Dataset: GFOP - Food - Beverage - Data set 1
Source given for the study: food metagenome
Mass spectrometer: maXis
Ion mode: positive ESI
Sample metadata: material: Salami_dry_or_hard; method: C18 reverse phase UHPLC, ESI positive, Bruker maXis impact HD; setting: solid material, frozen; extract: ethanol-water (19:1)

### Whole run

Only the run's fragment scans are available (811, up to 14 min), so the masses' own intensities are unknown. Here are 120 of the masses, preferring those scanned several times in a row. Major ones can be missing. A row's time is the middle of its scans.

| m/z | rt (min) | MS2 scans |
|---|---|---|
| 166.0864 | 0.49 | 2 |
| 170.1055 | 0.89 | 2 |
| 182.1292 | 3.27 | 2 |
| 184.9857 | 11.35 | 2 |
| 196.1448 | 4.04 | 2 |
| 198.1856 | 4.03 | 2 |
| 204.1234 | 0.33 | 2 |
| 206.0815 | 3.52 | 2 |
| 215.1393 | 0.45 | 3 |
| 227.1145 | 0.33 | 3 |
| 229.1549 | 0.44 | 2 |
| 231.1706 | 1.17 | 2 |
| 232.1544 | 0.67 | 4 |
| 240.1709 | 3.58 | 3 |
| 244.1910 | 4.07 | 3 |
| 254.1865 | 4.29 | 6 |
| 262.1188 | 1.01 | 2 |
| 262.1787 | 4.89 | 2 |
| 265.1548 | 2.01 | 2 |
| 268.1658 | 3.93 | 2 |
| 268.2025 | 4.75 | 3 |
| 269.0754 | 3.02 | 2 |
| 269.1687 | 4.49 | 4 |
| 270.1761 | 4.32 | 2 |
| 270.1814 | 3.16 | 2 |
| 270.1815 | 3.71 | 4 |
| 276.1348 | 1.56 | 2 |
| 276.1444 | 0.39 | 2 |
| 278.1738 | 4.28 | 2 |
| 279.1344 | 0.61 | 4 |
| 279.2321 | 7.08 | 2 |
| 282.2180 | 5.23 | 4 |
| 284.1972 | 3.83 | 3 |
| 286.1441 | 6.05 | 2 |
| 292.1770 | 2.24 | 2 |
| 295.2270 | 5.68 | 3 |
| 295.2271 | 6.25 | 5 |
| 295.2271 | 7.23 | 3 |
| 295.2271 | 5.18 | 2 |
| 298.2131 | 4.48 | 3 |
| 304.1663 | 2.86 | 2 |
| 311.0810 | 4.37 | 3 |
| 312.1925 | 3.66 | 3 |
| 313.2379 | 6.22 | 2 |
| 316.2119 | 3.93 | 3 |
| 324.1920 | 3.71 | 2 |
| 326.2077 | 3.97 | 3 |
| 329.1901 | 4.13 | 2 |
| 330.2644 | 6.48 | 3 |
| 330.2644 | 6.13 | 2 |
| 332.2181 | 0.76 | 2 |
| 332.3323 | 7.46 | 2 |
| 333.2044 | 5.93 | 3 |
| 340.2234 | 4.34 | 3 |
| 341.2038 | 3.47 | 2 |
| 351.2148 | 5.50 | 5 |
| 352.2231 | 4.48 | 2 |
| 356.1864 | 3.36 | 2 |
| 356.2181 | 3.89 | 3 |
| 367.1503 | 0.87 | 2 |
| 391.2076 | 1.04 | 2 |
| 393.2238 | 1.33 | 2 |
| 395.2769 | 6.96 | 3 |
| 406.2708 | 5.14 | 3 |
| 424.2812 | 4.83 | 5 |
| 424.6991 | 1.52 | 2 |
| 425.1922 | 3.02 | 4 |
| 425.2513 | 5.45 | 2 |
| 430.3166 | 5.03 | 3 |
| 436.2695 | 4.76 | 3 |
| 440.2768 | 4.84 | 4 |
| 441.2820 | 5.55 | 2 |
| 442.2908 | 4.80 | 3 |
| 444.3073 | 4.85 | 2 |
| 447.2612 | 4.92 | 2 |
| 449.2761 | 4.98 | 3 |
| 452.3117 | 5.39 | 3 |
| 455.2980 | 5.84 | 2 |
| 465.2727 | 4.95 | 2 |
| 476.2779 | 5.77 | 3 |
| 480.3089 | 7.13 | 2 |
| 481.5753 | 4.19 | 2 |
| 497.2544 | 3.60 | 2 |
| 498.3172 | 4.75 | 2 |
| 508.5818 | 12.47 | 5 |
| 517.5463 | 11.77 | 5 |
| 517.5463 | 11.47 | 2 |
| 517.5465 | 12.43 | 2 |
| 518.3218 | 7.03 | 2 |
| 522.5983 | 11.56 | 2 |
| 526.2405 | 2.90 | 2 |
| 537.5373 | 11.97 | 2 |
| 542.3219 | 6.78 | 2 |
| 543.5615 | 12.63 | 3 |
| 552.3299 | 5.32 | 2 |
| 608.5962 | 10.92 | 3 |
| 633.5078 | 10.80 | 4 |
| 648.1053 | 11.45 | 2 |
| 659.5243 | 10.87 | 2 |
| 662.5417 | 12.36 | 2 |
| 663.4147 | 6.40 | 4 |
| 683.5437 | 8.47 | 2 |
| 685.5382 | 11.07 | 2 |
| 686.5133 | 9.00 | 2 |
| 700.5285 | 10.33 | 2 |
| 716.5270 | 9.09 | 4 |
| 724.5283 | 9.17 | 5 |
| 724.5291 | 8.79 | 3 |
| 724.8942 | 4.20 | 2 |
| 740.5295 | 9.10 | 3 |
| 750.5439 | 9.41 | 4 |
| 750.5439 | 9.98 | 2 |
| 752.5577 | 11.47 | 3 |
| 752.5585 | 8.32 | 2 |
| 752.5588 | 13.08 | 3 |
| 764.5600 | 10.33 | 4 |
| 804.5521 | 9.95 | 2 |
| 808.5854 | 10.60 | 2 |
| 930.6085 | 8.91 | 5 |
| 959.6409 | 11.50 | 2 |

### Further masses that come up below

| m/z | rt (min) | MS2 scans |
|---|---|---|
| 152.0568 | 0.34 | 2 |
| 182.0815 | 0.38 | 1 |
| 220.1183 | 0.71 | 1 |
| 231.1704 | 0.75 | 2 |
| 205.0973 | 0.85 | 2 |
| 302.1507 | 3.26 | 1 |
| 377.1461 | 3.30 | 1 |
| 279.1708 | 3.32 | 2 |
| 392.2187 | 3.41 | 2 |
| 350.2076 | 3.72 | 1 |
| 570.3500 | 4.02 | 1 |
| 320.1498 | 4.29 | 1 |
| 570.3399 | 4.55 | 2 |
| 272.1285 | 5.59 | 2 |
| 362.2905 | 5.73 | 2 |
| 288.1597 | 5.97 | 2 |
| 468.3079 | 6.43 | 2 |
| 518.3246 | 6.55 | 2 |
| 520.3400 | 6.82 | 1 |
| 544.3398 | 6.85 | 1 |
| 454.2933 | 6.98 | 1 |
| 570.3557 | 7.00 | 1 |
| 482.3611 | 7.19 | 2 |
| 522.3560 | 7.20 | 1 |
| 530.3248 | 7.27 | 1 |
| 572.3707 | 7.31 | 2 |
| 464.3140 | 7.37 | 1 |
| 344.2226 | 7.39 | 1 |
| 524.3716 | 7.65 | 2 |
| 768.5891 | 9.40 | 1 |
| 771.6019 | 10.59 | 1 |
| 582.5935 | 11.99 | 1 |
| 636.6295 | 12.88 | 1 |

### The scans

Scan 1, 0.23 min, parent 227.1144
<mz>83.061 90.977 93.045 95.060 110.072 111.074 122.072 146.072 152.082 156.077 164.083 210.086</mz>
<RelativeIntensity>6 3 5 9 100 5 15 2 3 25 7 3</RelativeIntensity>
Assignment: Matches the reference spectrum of Carnosine. Formula C9H14N4O3, ion [M+H]+, structure [nH]1cncc1CC(N=C(O)CCN)C(=O)O.
Peak assignments:
  83.061 C4H7N2+ from *Cc1cnc[nH]1
  93.045 C5H5N2+
  95.060 C5H7N2+
  110.072 C5H8N3+ histidine immonium
  122.072 C6H8N3+
  146.072 C8H8N3+
  152.082 C7H10N3O+
  156.077 C6H10N3O2+
  164.083 C8H10N3O+

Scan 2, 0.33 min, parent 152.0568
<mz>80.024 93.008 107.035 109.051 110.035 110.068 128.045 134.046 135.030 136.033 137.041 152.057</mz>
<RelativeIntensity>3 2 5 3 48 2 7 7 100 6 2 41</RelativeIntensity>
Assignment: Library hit: guanine; C5H5N5O; [M+H]+; [nH]1c(N)nc(=O)c2[nH]cnc12.
Peak assignments:
  109.051 C4H5N4+
  110.035 C4H4N3O+
  134.046 C5H4N5+
  135.030 C5H3N4O+
  152.057 C5H6N5O+ (precursor)

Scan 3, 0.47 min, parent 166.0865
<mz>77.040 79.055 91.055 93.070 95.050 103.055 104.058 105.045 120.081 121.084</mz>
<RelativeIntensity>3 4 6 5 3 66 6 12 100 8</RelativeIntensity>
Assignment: C9H11NO2, seen as [M+H]+. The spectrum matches Phenylalanine, NC(Cc1ccccc1)C(=O)O (MSI level 2).
Peak assignments:
  79.055 C6H7+ from *c1ccccc1
  91.055 C7H7+ benzyl/tropylium
  93.070 C7H9+ from *Cc1ccccc1
  95.050 C6H7O+
  103.055 C8H7+
  120.081 C8H10N+ phenylalanine immonium

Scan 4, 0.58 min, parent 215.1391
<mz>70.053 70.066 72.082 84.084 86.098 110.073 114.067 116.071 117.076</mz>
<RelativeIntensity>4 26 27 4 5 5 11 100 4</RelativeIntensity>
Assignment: Valylproline, C10H18N2O3, [M+H]+, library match (level 2). SMILES CC(C)C(N)C(=O)N1CCCC1C(=O)O.
Peak assignments:
  72.082 C4H10N+ valine immonium
  86.098 C5H12N+
  116.071 C5H10NO2+ from *N1CCCC1C(=O)O

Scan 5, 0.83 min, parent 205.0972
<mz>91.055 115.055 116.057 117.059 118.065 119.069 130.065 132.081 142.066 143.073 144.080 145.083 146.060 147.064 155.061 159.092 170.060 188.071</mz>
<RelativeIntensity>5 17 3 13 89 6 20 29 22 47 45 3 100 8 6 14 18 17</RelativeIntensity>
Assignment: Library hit: Tryptophan; C11H12N2O2; [M+H]+; NC(Cc1c[nH]c2ccccc12)C(=O)O.
Peak assignments:
  91.055 C7H7+
  115.055 C9H7+
  118.065 C8H8N+ from *c1c[nH]c2ccccc12
  130.065 C9H8N+ indolylmethyl (quinolinium)
  132.081 C9H10N+ from *Cc1c[nH]c2ccccc12
  142.066 C10H8N+
  143.073 C10H9N+•
  144.080 C10H10N+
  146.060 C9H8NO+
  159.092 C10H11N2+ tryptophan immonium
  170.060 C11H8NO+
  188.071 C11H10NO2+

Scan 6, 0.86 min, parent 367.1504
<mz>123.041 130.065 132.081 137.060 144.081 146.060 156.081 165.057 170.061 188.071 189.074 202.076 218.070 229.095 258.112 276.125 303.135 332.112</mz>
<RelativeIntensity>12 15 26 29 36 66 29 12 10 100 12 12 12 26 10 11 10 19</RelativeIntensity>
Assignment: Level 3: C17H22N2O7 | [M+H]+ | 1-beta-D-Glucopyranosyl-L-tryptophan or isomer | NC(Cc1cn(C2OC(CO)C(O)C(O)C2O)c2ccccc12)C(=O)O.
Peak assignments:
  130.065 C9H8N+
  132.081 C9H10N+
  144.081 C10H10N+
  146.060 C9H8NO+
  156.081 C11H10N+
  170.061 C11H8NO+
  188.071 C11H10NO2+
  229.095 C10H15NO5+•
  258.112 C15H16NO3+
  303.135 C16H19N2O4+

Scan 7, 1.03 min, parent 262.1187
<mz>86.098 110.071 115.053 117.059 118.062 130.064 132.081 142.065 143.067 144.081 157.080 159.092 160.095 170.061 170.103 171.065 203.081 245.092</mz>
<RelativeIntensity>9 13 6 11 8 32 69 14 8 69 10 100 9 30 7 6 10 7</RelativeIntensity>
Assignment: Likely Trp-gly, NC(Cc1c[nH]c2ccccc12)C(=O)NCC(=O)O or a close isomer (C13H15N3O3, [M+H]+). Estimated probability 0.87.
Peak assignments:
  110.071 C5H8N3+
  118.062 C3H8N3O2+
  132.081 C9H10N+
  142.065 C10H8N+
  144.081 C10H10N+
  159.092 C10H11N2+
  170.061 C11H8NO+
  245.092 C13H13N2O3+

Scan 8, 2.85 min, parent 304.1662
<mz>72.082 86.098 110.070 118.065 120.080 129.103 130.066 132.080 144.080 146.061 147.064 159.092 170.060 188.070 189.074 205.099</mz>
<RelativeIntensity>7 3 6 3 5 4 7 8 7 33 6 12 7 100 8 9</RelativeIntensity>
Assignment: [M+H]+ of C16H21N3O3; a weak lead is Val-trp, CC(C)C(N)C(=O)NC(Cc1c[nH]c2ccccc12)C(=O)O or something close to it. Estimated probability 0.63.
Peak assignments:
  120.080 C8H10N+
  129.103 C6H13N2O+
  130.066 C9H8N+
  132.080 C9H10N+
  144.080 C10H10N+
  146.061 C9H8NO+
  159.092 C10H11N2+
  170.060 C11H8NO+
  188.070 C11H10NO2+

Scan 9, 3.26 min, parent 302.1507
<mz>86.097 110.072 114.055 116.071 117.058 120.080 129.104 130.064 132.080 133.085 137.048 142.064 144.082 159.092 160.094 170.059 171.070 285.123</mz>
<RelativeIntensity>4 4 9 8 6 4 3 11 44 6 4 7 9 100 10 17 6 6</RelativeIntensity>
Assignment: Likely trp-pro, NC(Cc1c[nH]c2ccccc12)C(=O)N1CCCC1C(=O)O or a close isomer (C16H19N3O3, [M+H]+). Estimated probability 0.79. Likely class: Carboxylic acids and derivatives. A better scan would help confirm this.
Peak assignments:
  86.097 C5H12N+
  110.072 C5H8N3+
  114.055 C5H8NO2+
  116.071 C5H10NO2+
  120.080 C8H10N+
  130.064 C9H8N+
  132.080 C9H10N+
  159.092 C10H11N2+

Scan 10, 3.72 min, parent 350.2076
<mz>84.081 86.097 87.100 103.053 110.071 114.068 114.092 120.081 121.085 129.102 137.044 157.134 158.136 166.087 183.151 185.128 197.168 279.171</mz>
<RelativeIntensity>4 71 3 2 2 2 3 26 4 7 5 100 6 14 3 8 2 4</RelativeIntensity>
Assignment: [M+H]+ of C18H27N3O4; a weak lead is Ile-Ala-Phe, CCC(C)C(N)C(=O)NC(C)C(=O)NC(Cc1ccccc1)C(=O)O or something close to it. Estimated probability 0.70.
Peak assignments:
  86.097 C5H12N+
  120.081 C8H10N+
  129.102 C6H13N2O+
  157.134 C8H17N2O+
  166.087 C9H12NO2+
  185.128 C9H17N2O2+
  279.171 C15H23N2O3+

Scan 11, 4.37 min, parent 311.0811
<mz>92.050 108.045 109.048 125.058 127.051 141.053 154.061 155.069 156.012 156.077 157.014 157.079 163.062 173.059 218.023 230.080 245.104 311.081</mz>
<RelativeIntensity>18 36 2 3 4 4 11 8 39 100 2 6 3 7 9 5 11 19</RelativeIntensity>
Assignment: [M+H]+ of C12H14N4O4S, probably Sulfadimethoxine, COc1cc(NS(=O)(=O)c2ccc(N)cc2)nc(OC)n1. Estimated probability 0.79.
Peak assignments:
  92.050 C6H6N+ from *c1ccc(N)cc1
  108.045 C6H6NO+
  127.051 C5H7N2O2+
  154.061 C6H8N3O2+ from *Nc1cc(OC)nc(OC)n1
  156.012 C6H6NO2S+ from *S(=O)(=O)c1ccc(N)cc1
  156.077 C6H10N3O2+ from *Nc1cc(OC)nc(OC)n1
  218.023 C6H8N3O4S+ from *S(=O)(=O)Nc1cc(OC)nc(OC)n1
  245.104 C12H13N4O2+
  311.081 C12H15N4O4S+ (precursor)
Candidates for C12H14N4O4S [M+H]+, with the chance of each:
  Sulfadimethoxine, COc1cc(NS(=O)(=O)c2ccc(N)cc2)nc(OC)n1 0.79
  sulphamoprine, COc1cc(OC)nc(NS(=O)(=O)c2ccc(N)cc2)n1 0.09
  Sulfadoxine, COc1ncnc(NS(=O)(=O)c2ccc(N)cc2)c1OC 0.05
  something else 0.07

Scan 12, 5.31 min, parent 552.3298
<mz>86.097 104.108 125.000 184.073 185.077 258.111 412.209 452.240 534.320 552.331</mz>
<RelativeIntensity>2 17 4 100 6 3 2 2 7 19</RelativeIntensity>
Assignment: Tentatively the lipid LPC 18:2;O2 (C26H50NO9P, [M+H]+). Estimated probability 0.89.
Peak assignments:
  104.108 C5H14NO+
  184.073 C5H15NO4P+
  534.320 C26H49NO8P+
  552.331 C26H51NO9P+ (precursor)

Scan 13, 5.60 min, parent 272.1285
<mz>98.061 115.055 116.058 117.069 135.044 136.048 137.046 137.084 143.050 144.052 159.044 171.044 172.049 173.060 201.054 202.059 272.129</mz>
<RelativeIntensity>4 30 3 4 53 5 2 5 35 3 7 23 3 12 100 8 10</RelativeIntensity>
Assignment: Piperyline, C16H17NO3, [M+H]+, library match (level 2). SMILES O1COc2ccc(C=CC=CC(=O)N3CCCC3)cc21.
Peak assignments:
  98.061 C5H8NO+ from *C(=O)N1CCCC1
  115.055 C9H7+
  135.044 C8H7O2+
  143.050 C10H7O+
  159.044 C10H7O2+
  171.044 C11H7O2+
  173.060 C11H9O2+ from *C=CC=Cc1ccc2c(c1)OCO2
  201.054 C12H9O3+ from *C(=O)C=CC=Cc1ccc2c(c1)OCO2
  272.129 C16H18NO3+ (precursor)

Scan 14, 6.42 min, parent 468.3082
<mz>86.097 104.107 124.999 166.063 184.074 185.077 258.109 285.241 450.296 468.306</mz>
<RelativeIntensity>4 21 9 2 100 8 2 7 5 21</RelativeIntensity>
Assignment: Fragments are those of a lysophosphatidylcholine. Mass fits LPC 14:0, C22H46NO7P, as [M+H]+.
Peak assignments:
  86.097 C5H12N+
  104.107 C5H14NO+
  184.074 C5H15NO4P+
  468.306 C22H47NO7P+ (precursor)

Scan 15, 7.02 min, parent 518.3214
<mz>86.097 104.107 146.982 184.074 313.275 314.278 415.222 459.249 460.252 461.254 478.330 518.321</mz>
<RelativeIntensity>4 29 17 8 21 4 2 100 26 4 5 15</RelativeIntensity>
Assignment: Tentative: LPC 16:0 (C24H50NO7P, [M+Na]+).
Peak assignments:
  86.097 C5H12N+
  104.107 C5H14NO+
  146.982 C2H5NaO4P+
  313.275 C19H37O3+
  415.222 C19H37NaO6P+
  459.249 C21H41NaO7P+

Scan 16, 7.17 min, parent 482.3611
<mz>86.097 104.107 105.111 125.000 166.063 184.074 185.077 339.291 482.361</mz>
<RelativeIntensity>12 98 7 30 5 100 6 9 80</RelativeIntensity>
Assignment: [M+H]+ of LPC O-16:0, C24H52NO6P; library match, given at the level the spectrum supports.
Peak assignments:
  86.097 C5H12N+
  104.107 C5H14NO+
  125.000 C2H6O4P+
  166.063 C5H13NO3P+
  184.074 C5H15NO4P+
  482.361 C24H53NO6P+ (precursor)

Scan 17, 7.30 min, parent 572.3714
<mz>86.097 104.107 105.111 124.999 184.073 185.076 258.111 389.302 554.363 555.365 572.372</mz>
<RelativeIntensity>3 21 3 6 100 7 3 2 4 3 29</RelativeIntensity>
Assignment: Lipid: LPC 22:4 (C30H54NO7P, [M+H]+).
Peak assignments:
  104.107 C5H14NO+
  184.073 C5H15NO4P+
  572.372 C30H55NO7P+ (precursor)

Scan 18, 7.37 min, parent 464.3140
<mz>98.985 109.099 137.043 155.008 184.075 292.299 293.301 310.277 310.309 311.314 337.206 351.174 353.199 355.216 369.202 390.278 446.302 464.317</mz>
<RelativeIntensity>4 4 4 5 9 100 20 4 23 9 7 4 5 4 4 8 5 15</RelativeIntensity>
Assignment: Tentatively the lipid LPE O-18:2 (C23H46NO6P, [M+H]+). A better scan would help confirm this. Estimated probability 0.52.
Peak assignments:
  184.075 C12H10NO+
  292.299 C20H38N+
  390.278 C20H41NO4P+
  446.302 C23H45NO5P+
  464.317 C23H47NO6P+ (precursor)

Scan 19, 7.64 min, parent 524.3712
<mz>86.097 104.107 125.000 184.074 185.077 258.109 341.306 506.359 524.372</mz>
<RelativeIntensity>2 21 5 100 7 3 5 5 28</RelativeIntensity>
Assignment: Fragments are those of a lysophosphatidylcholine. Mass fits LPC 18:0, C26H54NO7P, as [M+H]+.
Peak assignments:
  104.107 C5H14NO+
  125.000 C2H6O4P+
  184.074 C5H15NO4P+
  341.306 C21H41O3+
  524.372 C26H55NO7P+ (precursor)

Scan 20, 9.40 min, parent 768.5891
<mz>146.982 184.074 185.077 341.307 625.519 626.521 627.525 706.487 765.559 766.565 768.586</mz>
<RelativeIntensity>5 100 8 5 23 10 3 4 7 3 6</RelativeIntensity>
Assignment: Probably PC O-36:4, C44H82NO7P, as [M+H]+. Estimated probability 0.90.
Peak assignments:
  184.074 C5H15NO4P+
  768.586 C44H83NO7P+ (precursor)

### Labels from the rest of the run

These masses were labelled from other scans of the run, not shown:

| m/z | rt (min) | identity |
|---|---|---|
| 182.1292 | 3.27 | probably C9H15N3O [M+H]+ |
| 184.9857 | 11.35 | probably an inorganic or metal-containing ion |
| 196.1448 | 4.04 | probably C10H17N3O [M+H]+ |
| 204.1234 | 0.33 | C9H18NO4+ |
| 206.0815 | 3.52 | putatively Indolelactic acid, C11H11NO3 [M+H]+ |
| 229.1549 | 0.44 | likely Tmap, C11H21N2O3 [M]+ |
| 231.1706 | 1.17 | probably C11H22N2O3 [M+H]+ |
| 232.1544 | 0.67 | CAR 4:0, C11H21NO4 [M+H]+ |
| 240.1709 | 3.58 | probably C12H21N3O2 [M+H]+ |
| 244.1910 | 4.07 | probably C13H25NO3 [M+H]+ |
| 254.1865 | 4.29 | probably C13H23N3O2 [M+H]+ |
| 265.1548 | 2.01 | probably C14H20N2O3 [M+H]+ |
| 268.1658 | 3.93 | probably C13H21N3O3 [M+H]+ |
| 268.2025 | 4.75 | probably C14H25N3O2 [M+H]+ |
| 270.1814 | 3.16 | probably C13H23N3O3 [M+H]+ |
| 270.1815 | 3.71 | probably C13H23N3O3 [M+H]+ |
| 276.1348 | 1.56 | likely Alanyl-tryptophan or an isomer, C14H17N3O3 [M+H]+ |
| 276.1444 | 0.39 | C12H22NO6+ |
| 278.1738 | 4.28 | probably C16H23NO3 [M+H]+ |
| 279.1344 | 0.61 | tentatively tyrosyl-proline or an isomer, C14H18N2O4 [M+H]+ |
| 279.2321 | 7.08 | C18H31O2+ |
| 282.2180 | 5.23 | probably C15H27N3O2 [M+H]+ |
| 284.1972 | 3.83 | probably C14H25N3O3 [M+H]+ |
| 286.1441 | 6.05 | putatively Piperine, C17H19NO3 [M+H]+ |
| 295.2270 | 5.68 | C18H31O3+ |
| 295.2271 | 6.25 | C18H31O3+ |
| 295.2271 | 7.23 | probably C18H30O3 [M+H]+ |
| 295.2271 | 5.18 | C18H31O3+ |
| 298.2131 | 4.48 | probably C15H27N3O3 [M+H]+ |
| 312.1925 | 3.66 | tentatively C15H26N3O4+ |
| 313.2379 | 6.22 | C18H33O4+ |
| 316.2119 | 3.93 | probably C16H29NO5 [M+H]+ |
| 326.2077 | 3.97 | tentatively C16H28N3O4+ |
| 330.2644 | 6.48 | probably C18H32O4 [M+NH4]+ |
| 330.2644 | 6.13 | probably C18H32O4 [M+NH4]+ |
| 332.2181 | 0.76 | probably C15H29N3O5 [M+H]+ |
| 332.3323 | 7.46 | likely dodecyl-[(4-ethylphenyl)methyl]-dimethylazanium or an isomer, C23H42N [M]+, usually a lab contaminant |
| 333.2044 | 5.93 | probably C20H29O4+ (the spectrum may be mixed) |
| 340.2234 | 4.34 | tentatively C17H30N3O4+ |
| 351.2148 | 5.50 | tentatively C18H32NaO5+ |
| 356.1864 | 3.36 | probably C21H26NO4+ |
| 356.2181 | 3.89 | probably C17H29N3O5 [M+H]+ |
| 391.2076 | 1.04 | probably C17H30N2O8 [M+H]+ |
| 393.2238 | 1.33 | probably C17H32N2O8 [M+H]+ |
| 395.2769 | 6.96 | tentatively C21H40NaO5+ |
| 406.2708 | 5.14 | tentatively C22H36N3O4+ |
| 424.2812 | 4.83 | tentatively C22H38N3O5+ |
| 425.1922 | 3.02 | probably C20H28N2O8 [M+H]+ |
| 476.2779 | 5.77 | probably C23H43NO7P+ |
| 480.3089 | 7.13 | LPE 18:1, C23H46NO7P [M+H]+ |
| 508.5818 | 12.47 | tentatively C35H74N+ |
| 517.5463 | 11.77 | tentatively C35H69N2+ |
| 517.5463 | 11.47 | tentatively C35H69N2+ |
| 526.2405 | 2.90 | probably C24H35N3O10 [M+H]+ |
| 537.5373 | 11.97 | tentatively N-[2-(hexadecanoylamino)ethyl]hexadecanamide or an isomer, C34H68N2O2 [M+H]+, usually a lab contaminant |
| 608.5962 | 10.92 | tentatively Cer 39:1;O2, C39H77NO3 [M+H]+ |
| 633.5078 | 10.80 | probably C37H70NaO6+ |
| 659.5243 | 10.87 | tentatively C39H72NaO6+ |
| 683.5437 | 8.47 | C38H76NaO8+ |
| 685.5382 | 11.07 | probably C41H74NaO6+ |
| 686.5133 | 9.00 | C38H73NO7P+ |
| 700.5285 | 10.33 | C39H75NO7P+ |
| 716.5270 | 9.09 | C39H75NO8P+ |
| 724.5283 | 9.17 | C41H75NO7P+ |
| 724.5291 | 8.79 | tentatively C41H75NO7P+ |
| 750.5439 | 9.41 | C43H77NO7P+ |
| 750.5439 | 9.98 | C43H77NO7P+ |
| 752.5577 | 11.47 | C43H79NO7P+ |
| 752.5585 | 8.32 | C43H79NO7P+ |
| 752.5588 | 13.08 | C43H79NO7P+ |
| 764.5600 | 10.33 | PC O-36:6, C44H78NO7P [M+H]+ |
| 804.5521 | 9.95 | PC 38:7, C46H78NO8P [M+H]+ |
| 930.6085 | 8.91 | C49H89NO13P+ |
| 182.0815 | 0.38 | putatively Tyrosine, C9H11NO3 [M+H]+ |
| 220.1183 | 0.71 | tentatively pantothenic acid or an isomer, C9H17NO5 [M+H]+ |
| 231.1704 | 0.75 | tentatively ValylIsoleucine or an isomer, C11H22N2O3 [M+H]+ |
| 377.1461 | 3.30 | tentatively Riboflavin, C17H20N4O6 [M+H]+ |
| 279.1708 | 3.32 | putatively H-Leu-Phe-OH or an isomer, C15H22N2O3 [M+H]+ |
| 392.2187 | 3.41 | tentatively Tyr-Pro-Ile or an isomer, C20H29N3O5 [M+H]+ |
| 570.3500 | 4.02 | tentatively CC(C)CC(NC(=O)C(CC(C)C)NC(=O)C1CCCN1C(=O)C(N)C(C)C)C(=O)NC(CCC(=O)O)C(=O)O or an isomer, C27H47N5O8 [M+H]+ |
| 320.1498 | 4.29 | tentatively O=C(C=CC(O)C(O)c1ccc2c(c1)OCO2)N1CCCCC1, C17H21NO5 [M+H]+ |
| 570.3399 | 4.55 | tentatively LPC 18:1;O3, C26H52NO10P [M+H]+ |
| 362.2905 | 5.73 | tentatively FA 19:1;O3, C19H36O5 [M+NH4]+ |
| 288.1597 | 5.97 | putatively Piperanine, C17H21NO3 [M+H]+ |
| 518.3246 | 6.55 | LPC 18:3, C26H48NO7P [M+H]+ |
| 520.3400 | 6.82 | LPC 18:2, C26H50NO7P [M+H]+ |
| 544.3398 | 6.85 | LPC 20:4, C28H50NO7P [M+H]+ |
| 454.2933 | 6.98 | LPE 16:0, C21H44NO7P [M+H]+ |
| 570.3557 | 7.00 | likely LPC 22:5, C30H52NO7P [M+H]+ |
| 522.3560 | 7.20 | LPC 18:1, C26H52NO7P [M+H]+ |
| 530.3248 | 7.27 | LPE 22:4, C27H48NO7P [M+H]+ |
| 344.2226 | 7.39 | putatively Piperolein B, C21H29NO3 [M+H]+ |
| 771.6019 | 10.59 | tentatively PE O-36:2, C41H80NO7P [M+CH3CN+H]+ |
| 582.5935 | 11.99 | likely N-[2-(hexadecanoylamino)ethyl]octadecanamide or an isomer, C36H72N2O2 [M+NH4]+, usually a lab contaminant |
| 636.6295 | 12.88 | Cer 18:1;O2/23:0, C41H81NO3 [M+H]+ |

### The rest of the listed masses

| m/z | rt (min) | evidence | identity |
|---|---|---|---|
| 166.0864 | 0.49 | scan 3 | putatively Phenylalanine, C9H11NO2 [M+H]+ |
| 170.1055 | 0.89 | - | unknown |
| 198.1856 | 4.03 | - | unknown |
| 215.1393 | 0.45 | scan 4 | putatively Valylproline, C10H18N2O3 [M+H]+ |
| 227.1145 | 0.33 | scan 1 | putatively Carnosine, C9H14N4O3 [M+H]+ |
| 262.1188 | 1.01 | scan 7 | likely Trp-gly or an isomer, C13H15N3O3 [M+H]+ |
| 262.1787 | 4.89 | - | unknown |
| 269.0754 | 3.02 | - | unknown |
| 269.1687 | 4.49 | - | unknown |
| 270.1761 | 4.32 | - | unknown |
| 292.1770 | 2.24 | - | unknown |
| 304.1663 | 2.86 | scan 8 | tentatively Val-trp or an isomer, C16H21N3O3 [M+H]+ |
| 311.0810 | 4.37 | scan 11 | likely Sulfadimethoxine, C12H14N4O4S [M+H]+, often an added standard |
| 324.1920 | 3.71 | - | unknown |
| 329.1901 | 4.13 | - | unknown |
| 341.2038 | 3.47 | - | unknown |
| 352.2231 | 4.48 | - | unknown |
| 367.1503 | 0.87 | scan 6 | tentatively 1-beta-D-Glucopyranosyl-L-tryptophan or an isomer, C17H22N2O7 [M+H]+ |
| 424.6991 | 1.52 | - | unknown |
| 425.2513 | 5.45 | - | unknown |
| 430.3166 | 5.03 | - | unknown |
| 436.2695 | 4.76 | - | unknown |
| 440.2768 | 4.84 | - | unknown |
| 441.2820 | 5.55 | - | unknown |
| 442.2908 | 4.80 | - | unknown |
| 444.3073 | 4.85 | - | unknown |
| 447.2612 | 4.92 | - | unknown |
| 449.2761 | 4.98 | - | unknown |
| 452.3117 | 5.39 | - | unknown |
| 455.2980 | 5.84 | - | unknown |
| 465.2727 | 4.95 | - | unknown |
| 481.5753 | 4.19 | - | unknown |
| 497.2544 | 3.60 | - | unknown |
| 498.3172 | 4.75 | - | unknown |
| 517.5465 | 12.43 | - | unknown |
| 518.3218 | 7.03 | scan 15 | tentatively LPC 16:0 or an isomer, C24H50NO7P [M+Na]+ |
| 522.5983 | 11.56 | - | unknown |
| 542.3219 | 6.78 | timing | probably [M+Na]+ of the molecule that gives 520.3400 (LPC 18:2) |
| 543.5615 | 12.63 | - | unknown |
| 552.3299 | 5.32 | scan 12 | tentatively LPC 18:2;O2, C26H50NO9P [M+H]+ |
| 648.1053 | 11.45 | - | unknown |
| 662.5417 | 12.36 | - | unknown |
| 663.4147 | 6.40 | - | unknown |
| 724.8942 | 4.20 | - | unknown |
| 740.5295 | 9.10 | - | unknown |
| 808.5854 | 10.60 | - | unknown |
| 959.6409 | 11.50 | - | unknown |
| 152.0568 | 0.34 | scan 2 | putatively guanine, C5H5N5O [M+H]+ |
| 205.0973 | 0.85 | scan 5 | putatively Tryptophan, C11H12N2O2 [M+H]+ |
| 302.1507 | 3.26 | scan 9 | likely trp-pro or an isomer, C16H19N3O3 [M+H]+ |
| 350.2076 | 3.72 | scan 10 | tentatively Ile-Ala-Phe or an isomer, C18H27N3O4 [M+H]+ |
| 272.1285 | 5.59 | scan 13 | putatively Piperyline, C16H17NO3 [M+H]+ |
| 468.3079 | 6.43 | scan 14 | LPC 14:0, C22H46NO7P [M+H]+ |
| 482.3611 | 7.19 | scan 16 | putatively LPC O-16:0, C24H52NO6P [M+H]+ |
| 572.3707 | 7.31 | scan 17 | LPC 22:4, C30H54NO7P [M+H]+ |
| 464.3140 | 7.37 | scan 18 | tentatively LPE O-18:2, C23H46NO6P [M+H]+ |
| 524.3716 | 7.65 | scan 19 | LPC 18:0, C26H54NO7P [M+H]+ |
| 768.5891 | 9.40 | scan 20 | likely PC O-36:4, C44H82NO7P [M+H]+ |

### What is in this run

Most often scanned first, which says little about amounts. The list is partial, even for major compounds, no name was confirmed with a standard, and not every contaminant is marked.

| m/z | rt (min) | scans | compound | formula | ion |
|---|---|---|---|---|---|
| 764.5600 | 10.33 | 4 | PC O-36:6 | C44H78NO7P | [M+H]+ |
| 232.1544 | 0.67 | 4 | CAR 4:0 | C11H21NO4 | [M+H]+ |
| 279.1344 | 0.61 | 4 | tentatively tyrosyl-proline or an isomer | C14H18N2O4 | [M+H]+ |
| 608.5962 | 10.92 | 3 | tentatively Cer 39:1;O2 | C39H77NO3 | [M+H]+ |
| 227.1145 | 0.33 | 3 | putatively Carnosine | C9H14N4O3 | [M+H]+ |
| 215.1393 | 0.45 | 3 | putatively Valylproline | C10H18N2O3 | [M+H]+ |
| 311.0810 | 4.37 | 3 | likely Sulfadimethoxine, often an added standard | C12H14N4O4S | [M+H]+ |
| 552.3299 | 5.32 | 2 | tentatively LPC 18:2;O2 | C26H50NO9P | [M+H]+ |
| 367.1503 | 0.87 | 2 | tentatively 1-beta-D-Glucopyranosyl-L-tryptophan or an isomer | C17H22N2O7 | [M+H]+ |
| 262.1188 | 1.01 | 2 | likely Trp-gly or an isomer | C13H15N3O3 | [M+H]+ |
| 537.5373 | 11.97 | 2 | tentatively N-[2-(hexadecanoylamino)ethyl]hexadecanamide or an isomer, usually a lab contaminant | C34H68N2O2 | [M+H]+ |
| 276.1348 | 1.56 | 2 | likely Alanyl-tryptophan or an isomer | C14H17N3O3 | [M+H]+ |
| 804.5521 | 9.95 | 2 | PC 38:7 | C46H78NO8P | [M+H]+ |
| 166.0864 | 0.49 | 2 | putatively Phenylalanine | C9H11NO2 | [M+H]+ |
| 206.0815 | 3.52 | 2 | putatively Indolelactic acid | C11H11NO3 | [M+H]+ |
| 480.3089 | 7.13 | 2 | LPE 18:1 | C23H46NO7P | [M+H]+ |
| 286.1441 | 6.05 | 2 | putatively Piperine | C17H19NO3 | [M+H]+ |
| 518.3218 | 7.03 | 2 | tentatively LPC 16:0 or an isomer | C24H50NO7P | [M+Na]+ |
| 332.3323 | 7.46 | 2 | likely dodecyl-[(4-ethylphenyl)methyl]-dimethylazanium or an isomer, usually a lab contaminant | C23H42N | [M]+ |
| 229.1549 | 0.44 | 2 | likely Tmap | C11H21N2O3 | [M]+ |
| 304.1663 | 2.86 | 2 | tentatively Val-trp or an isomer | C16H21N3O3 | [M+H]+ |
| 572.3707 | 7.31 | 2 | LPC 22:4 | C30H54NO7P | [M+H]+ |
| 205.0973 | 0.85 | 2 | putatively Tryptophan | C11H12N2O2 | [M+H]+ |
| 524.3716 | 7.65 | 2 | LPC 18:0 | C26H54NO7P | [M+H]+ |
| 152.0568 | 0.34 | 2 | putatively guanine | C5H5N5O | [M+H]+ |
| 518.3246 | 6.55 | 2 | LPC 18:3 | C26H48NO7P | [M+H]+ |
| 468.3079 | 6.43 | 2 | LPC 14:0 | C22H46NO7P | [M+H]+ |
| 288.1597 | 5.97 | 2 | putatively Piperanine | C17H21NO3 | [M+H]+ |
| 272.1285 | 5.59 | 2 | putatively Piperyline | C16H17NO3 | [M+H]+ |
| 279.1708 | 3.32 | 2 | putatively H-Leu-Phe-OH or an isomer | C15H22N2O3 | [M+H]+ |
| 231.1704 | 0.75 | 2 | tentatively ValylIsoleucine or an isomer | C11H22N2O3 | [M+H]+ |
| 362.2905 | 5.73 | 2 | tentatively FA 19:1;O3 | C19H36O5 | [M+NH4]+ |
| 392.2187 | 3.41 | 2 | tentatively Tyr-Pro-Ile or an isomer | C20H29N3O5 | [M+H]+ |
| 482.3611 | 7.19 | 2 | putatively LPC O-16:0 | C24H52NO6P | [M+H]+ |
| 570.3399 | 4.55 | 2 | tentatively LPC 18:1;O3 | C26H52NO10P | [M+H]+ |
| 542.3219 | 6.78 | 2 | LPC 18:2 | C26H50NO7P | probably [M+Na]+ |
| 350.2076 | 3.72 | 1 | tentatively Ile-Ala-Phe or an isomer | C18H27N3O4 | [M+H]+ |
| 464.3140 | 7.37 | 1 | tentatively LPE O-18:2 | C23H46NO6P | [M+H]+ |
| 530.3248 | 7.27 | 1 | LPE 22:4 | C27H48NO7P | [M+H]+ |
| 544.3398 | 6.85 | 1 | LPC 20:4 | C28H50NO7P | [M+H]+ |
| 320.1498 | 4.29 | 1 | tentatively O=C(C=CC(O)C(O)c1ccc2c(c1)OCO2)N1CCCCC1 | C17H21NO5 | [M+H]+ |
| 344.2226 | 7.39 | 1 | putatively Piperolein B | C21H29NO3 | [M+H]+ |
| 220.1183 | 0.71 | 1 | tentatively pantothenic acid or an isomer | C9H17NO5 | [M+H]+ |
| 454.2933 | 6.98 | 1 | LPE 16:0 | C21H44NO7P | [M+H]+ |
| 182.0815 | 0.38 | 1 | putatively Tyrosine | C9H11NO3 | [M+H]+ |
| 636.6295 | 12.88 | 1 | Cer 18:1;O2/23:0 | C41H81NO3 | [M+H]+ |
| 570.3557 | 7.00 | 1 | likely LPC 22:5 | C30H52NO7P | [M+H]+ |
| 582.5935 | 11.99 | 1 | likely N-[2-(hexadecanoylamino)ethyl]octadecanamide or an isomer, usually a lab contaminant | C36H72N2O2 | [M+NH4]+ |
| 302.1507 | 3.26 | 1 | likely trp-pro or an isomer | C16H19N3O3 | [M+H]+ |
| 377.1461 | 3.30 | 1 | tentatively Riboflavin | C17H20N4O6 | [M+H]+ |
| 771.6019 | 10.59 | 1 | tentatively PE O-36:2 | C41H80NO7P | [M+CH3CN+H]+ |
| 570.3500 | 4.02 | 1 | tentatively CC(C)CC(NC(=O)C(CC(C)C)NC(=O)C1CCCN1C(=O)C(N)C(C)C)C(=O)NC(CCC(=O)O)C(=O)O or an isomer | C27H47N5O8 | [M+H]+ |
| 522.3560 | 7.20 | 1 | LPC 18:1 | C26H52NO7P | [M+H]+ |
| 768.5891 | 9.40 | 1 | likely PC O-36:4 | C44H82NO7P | [M+H]+ |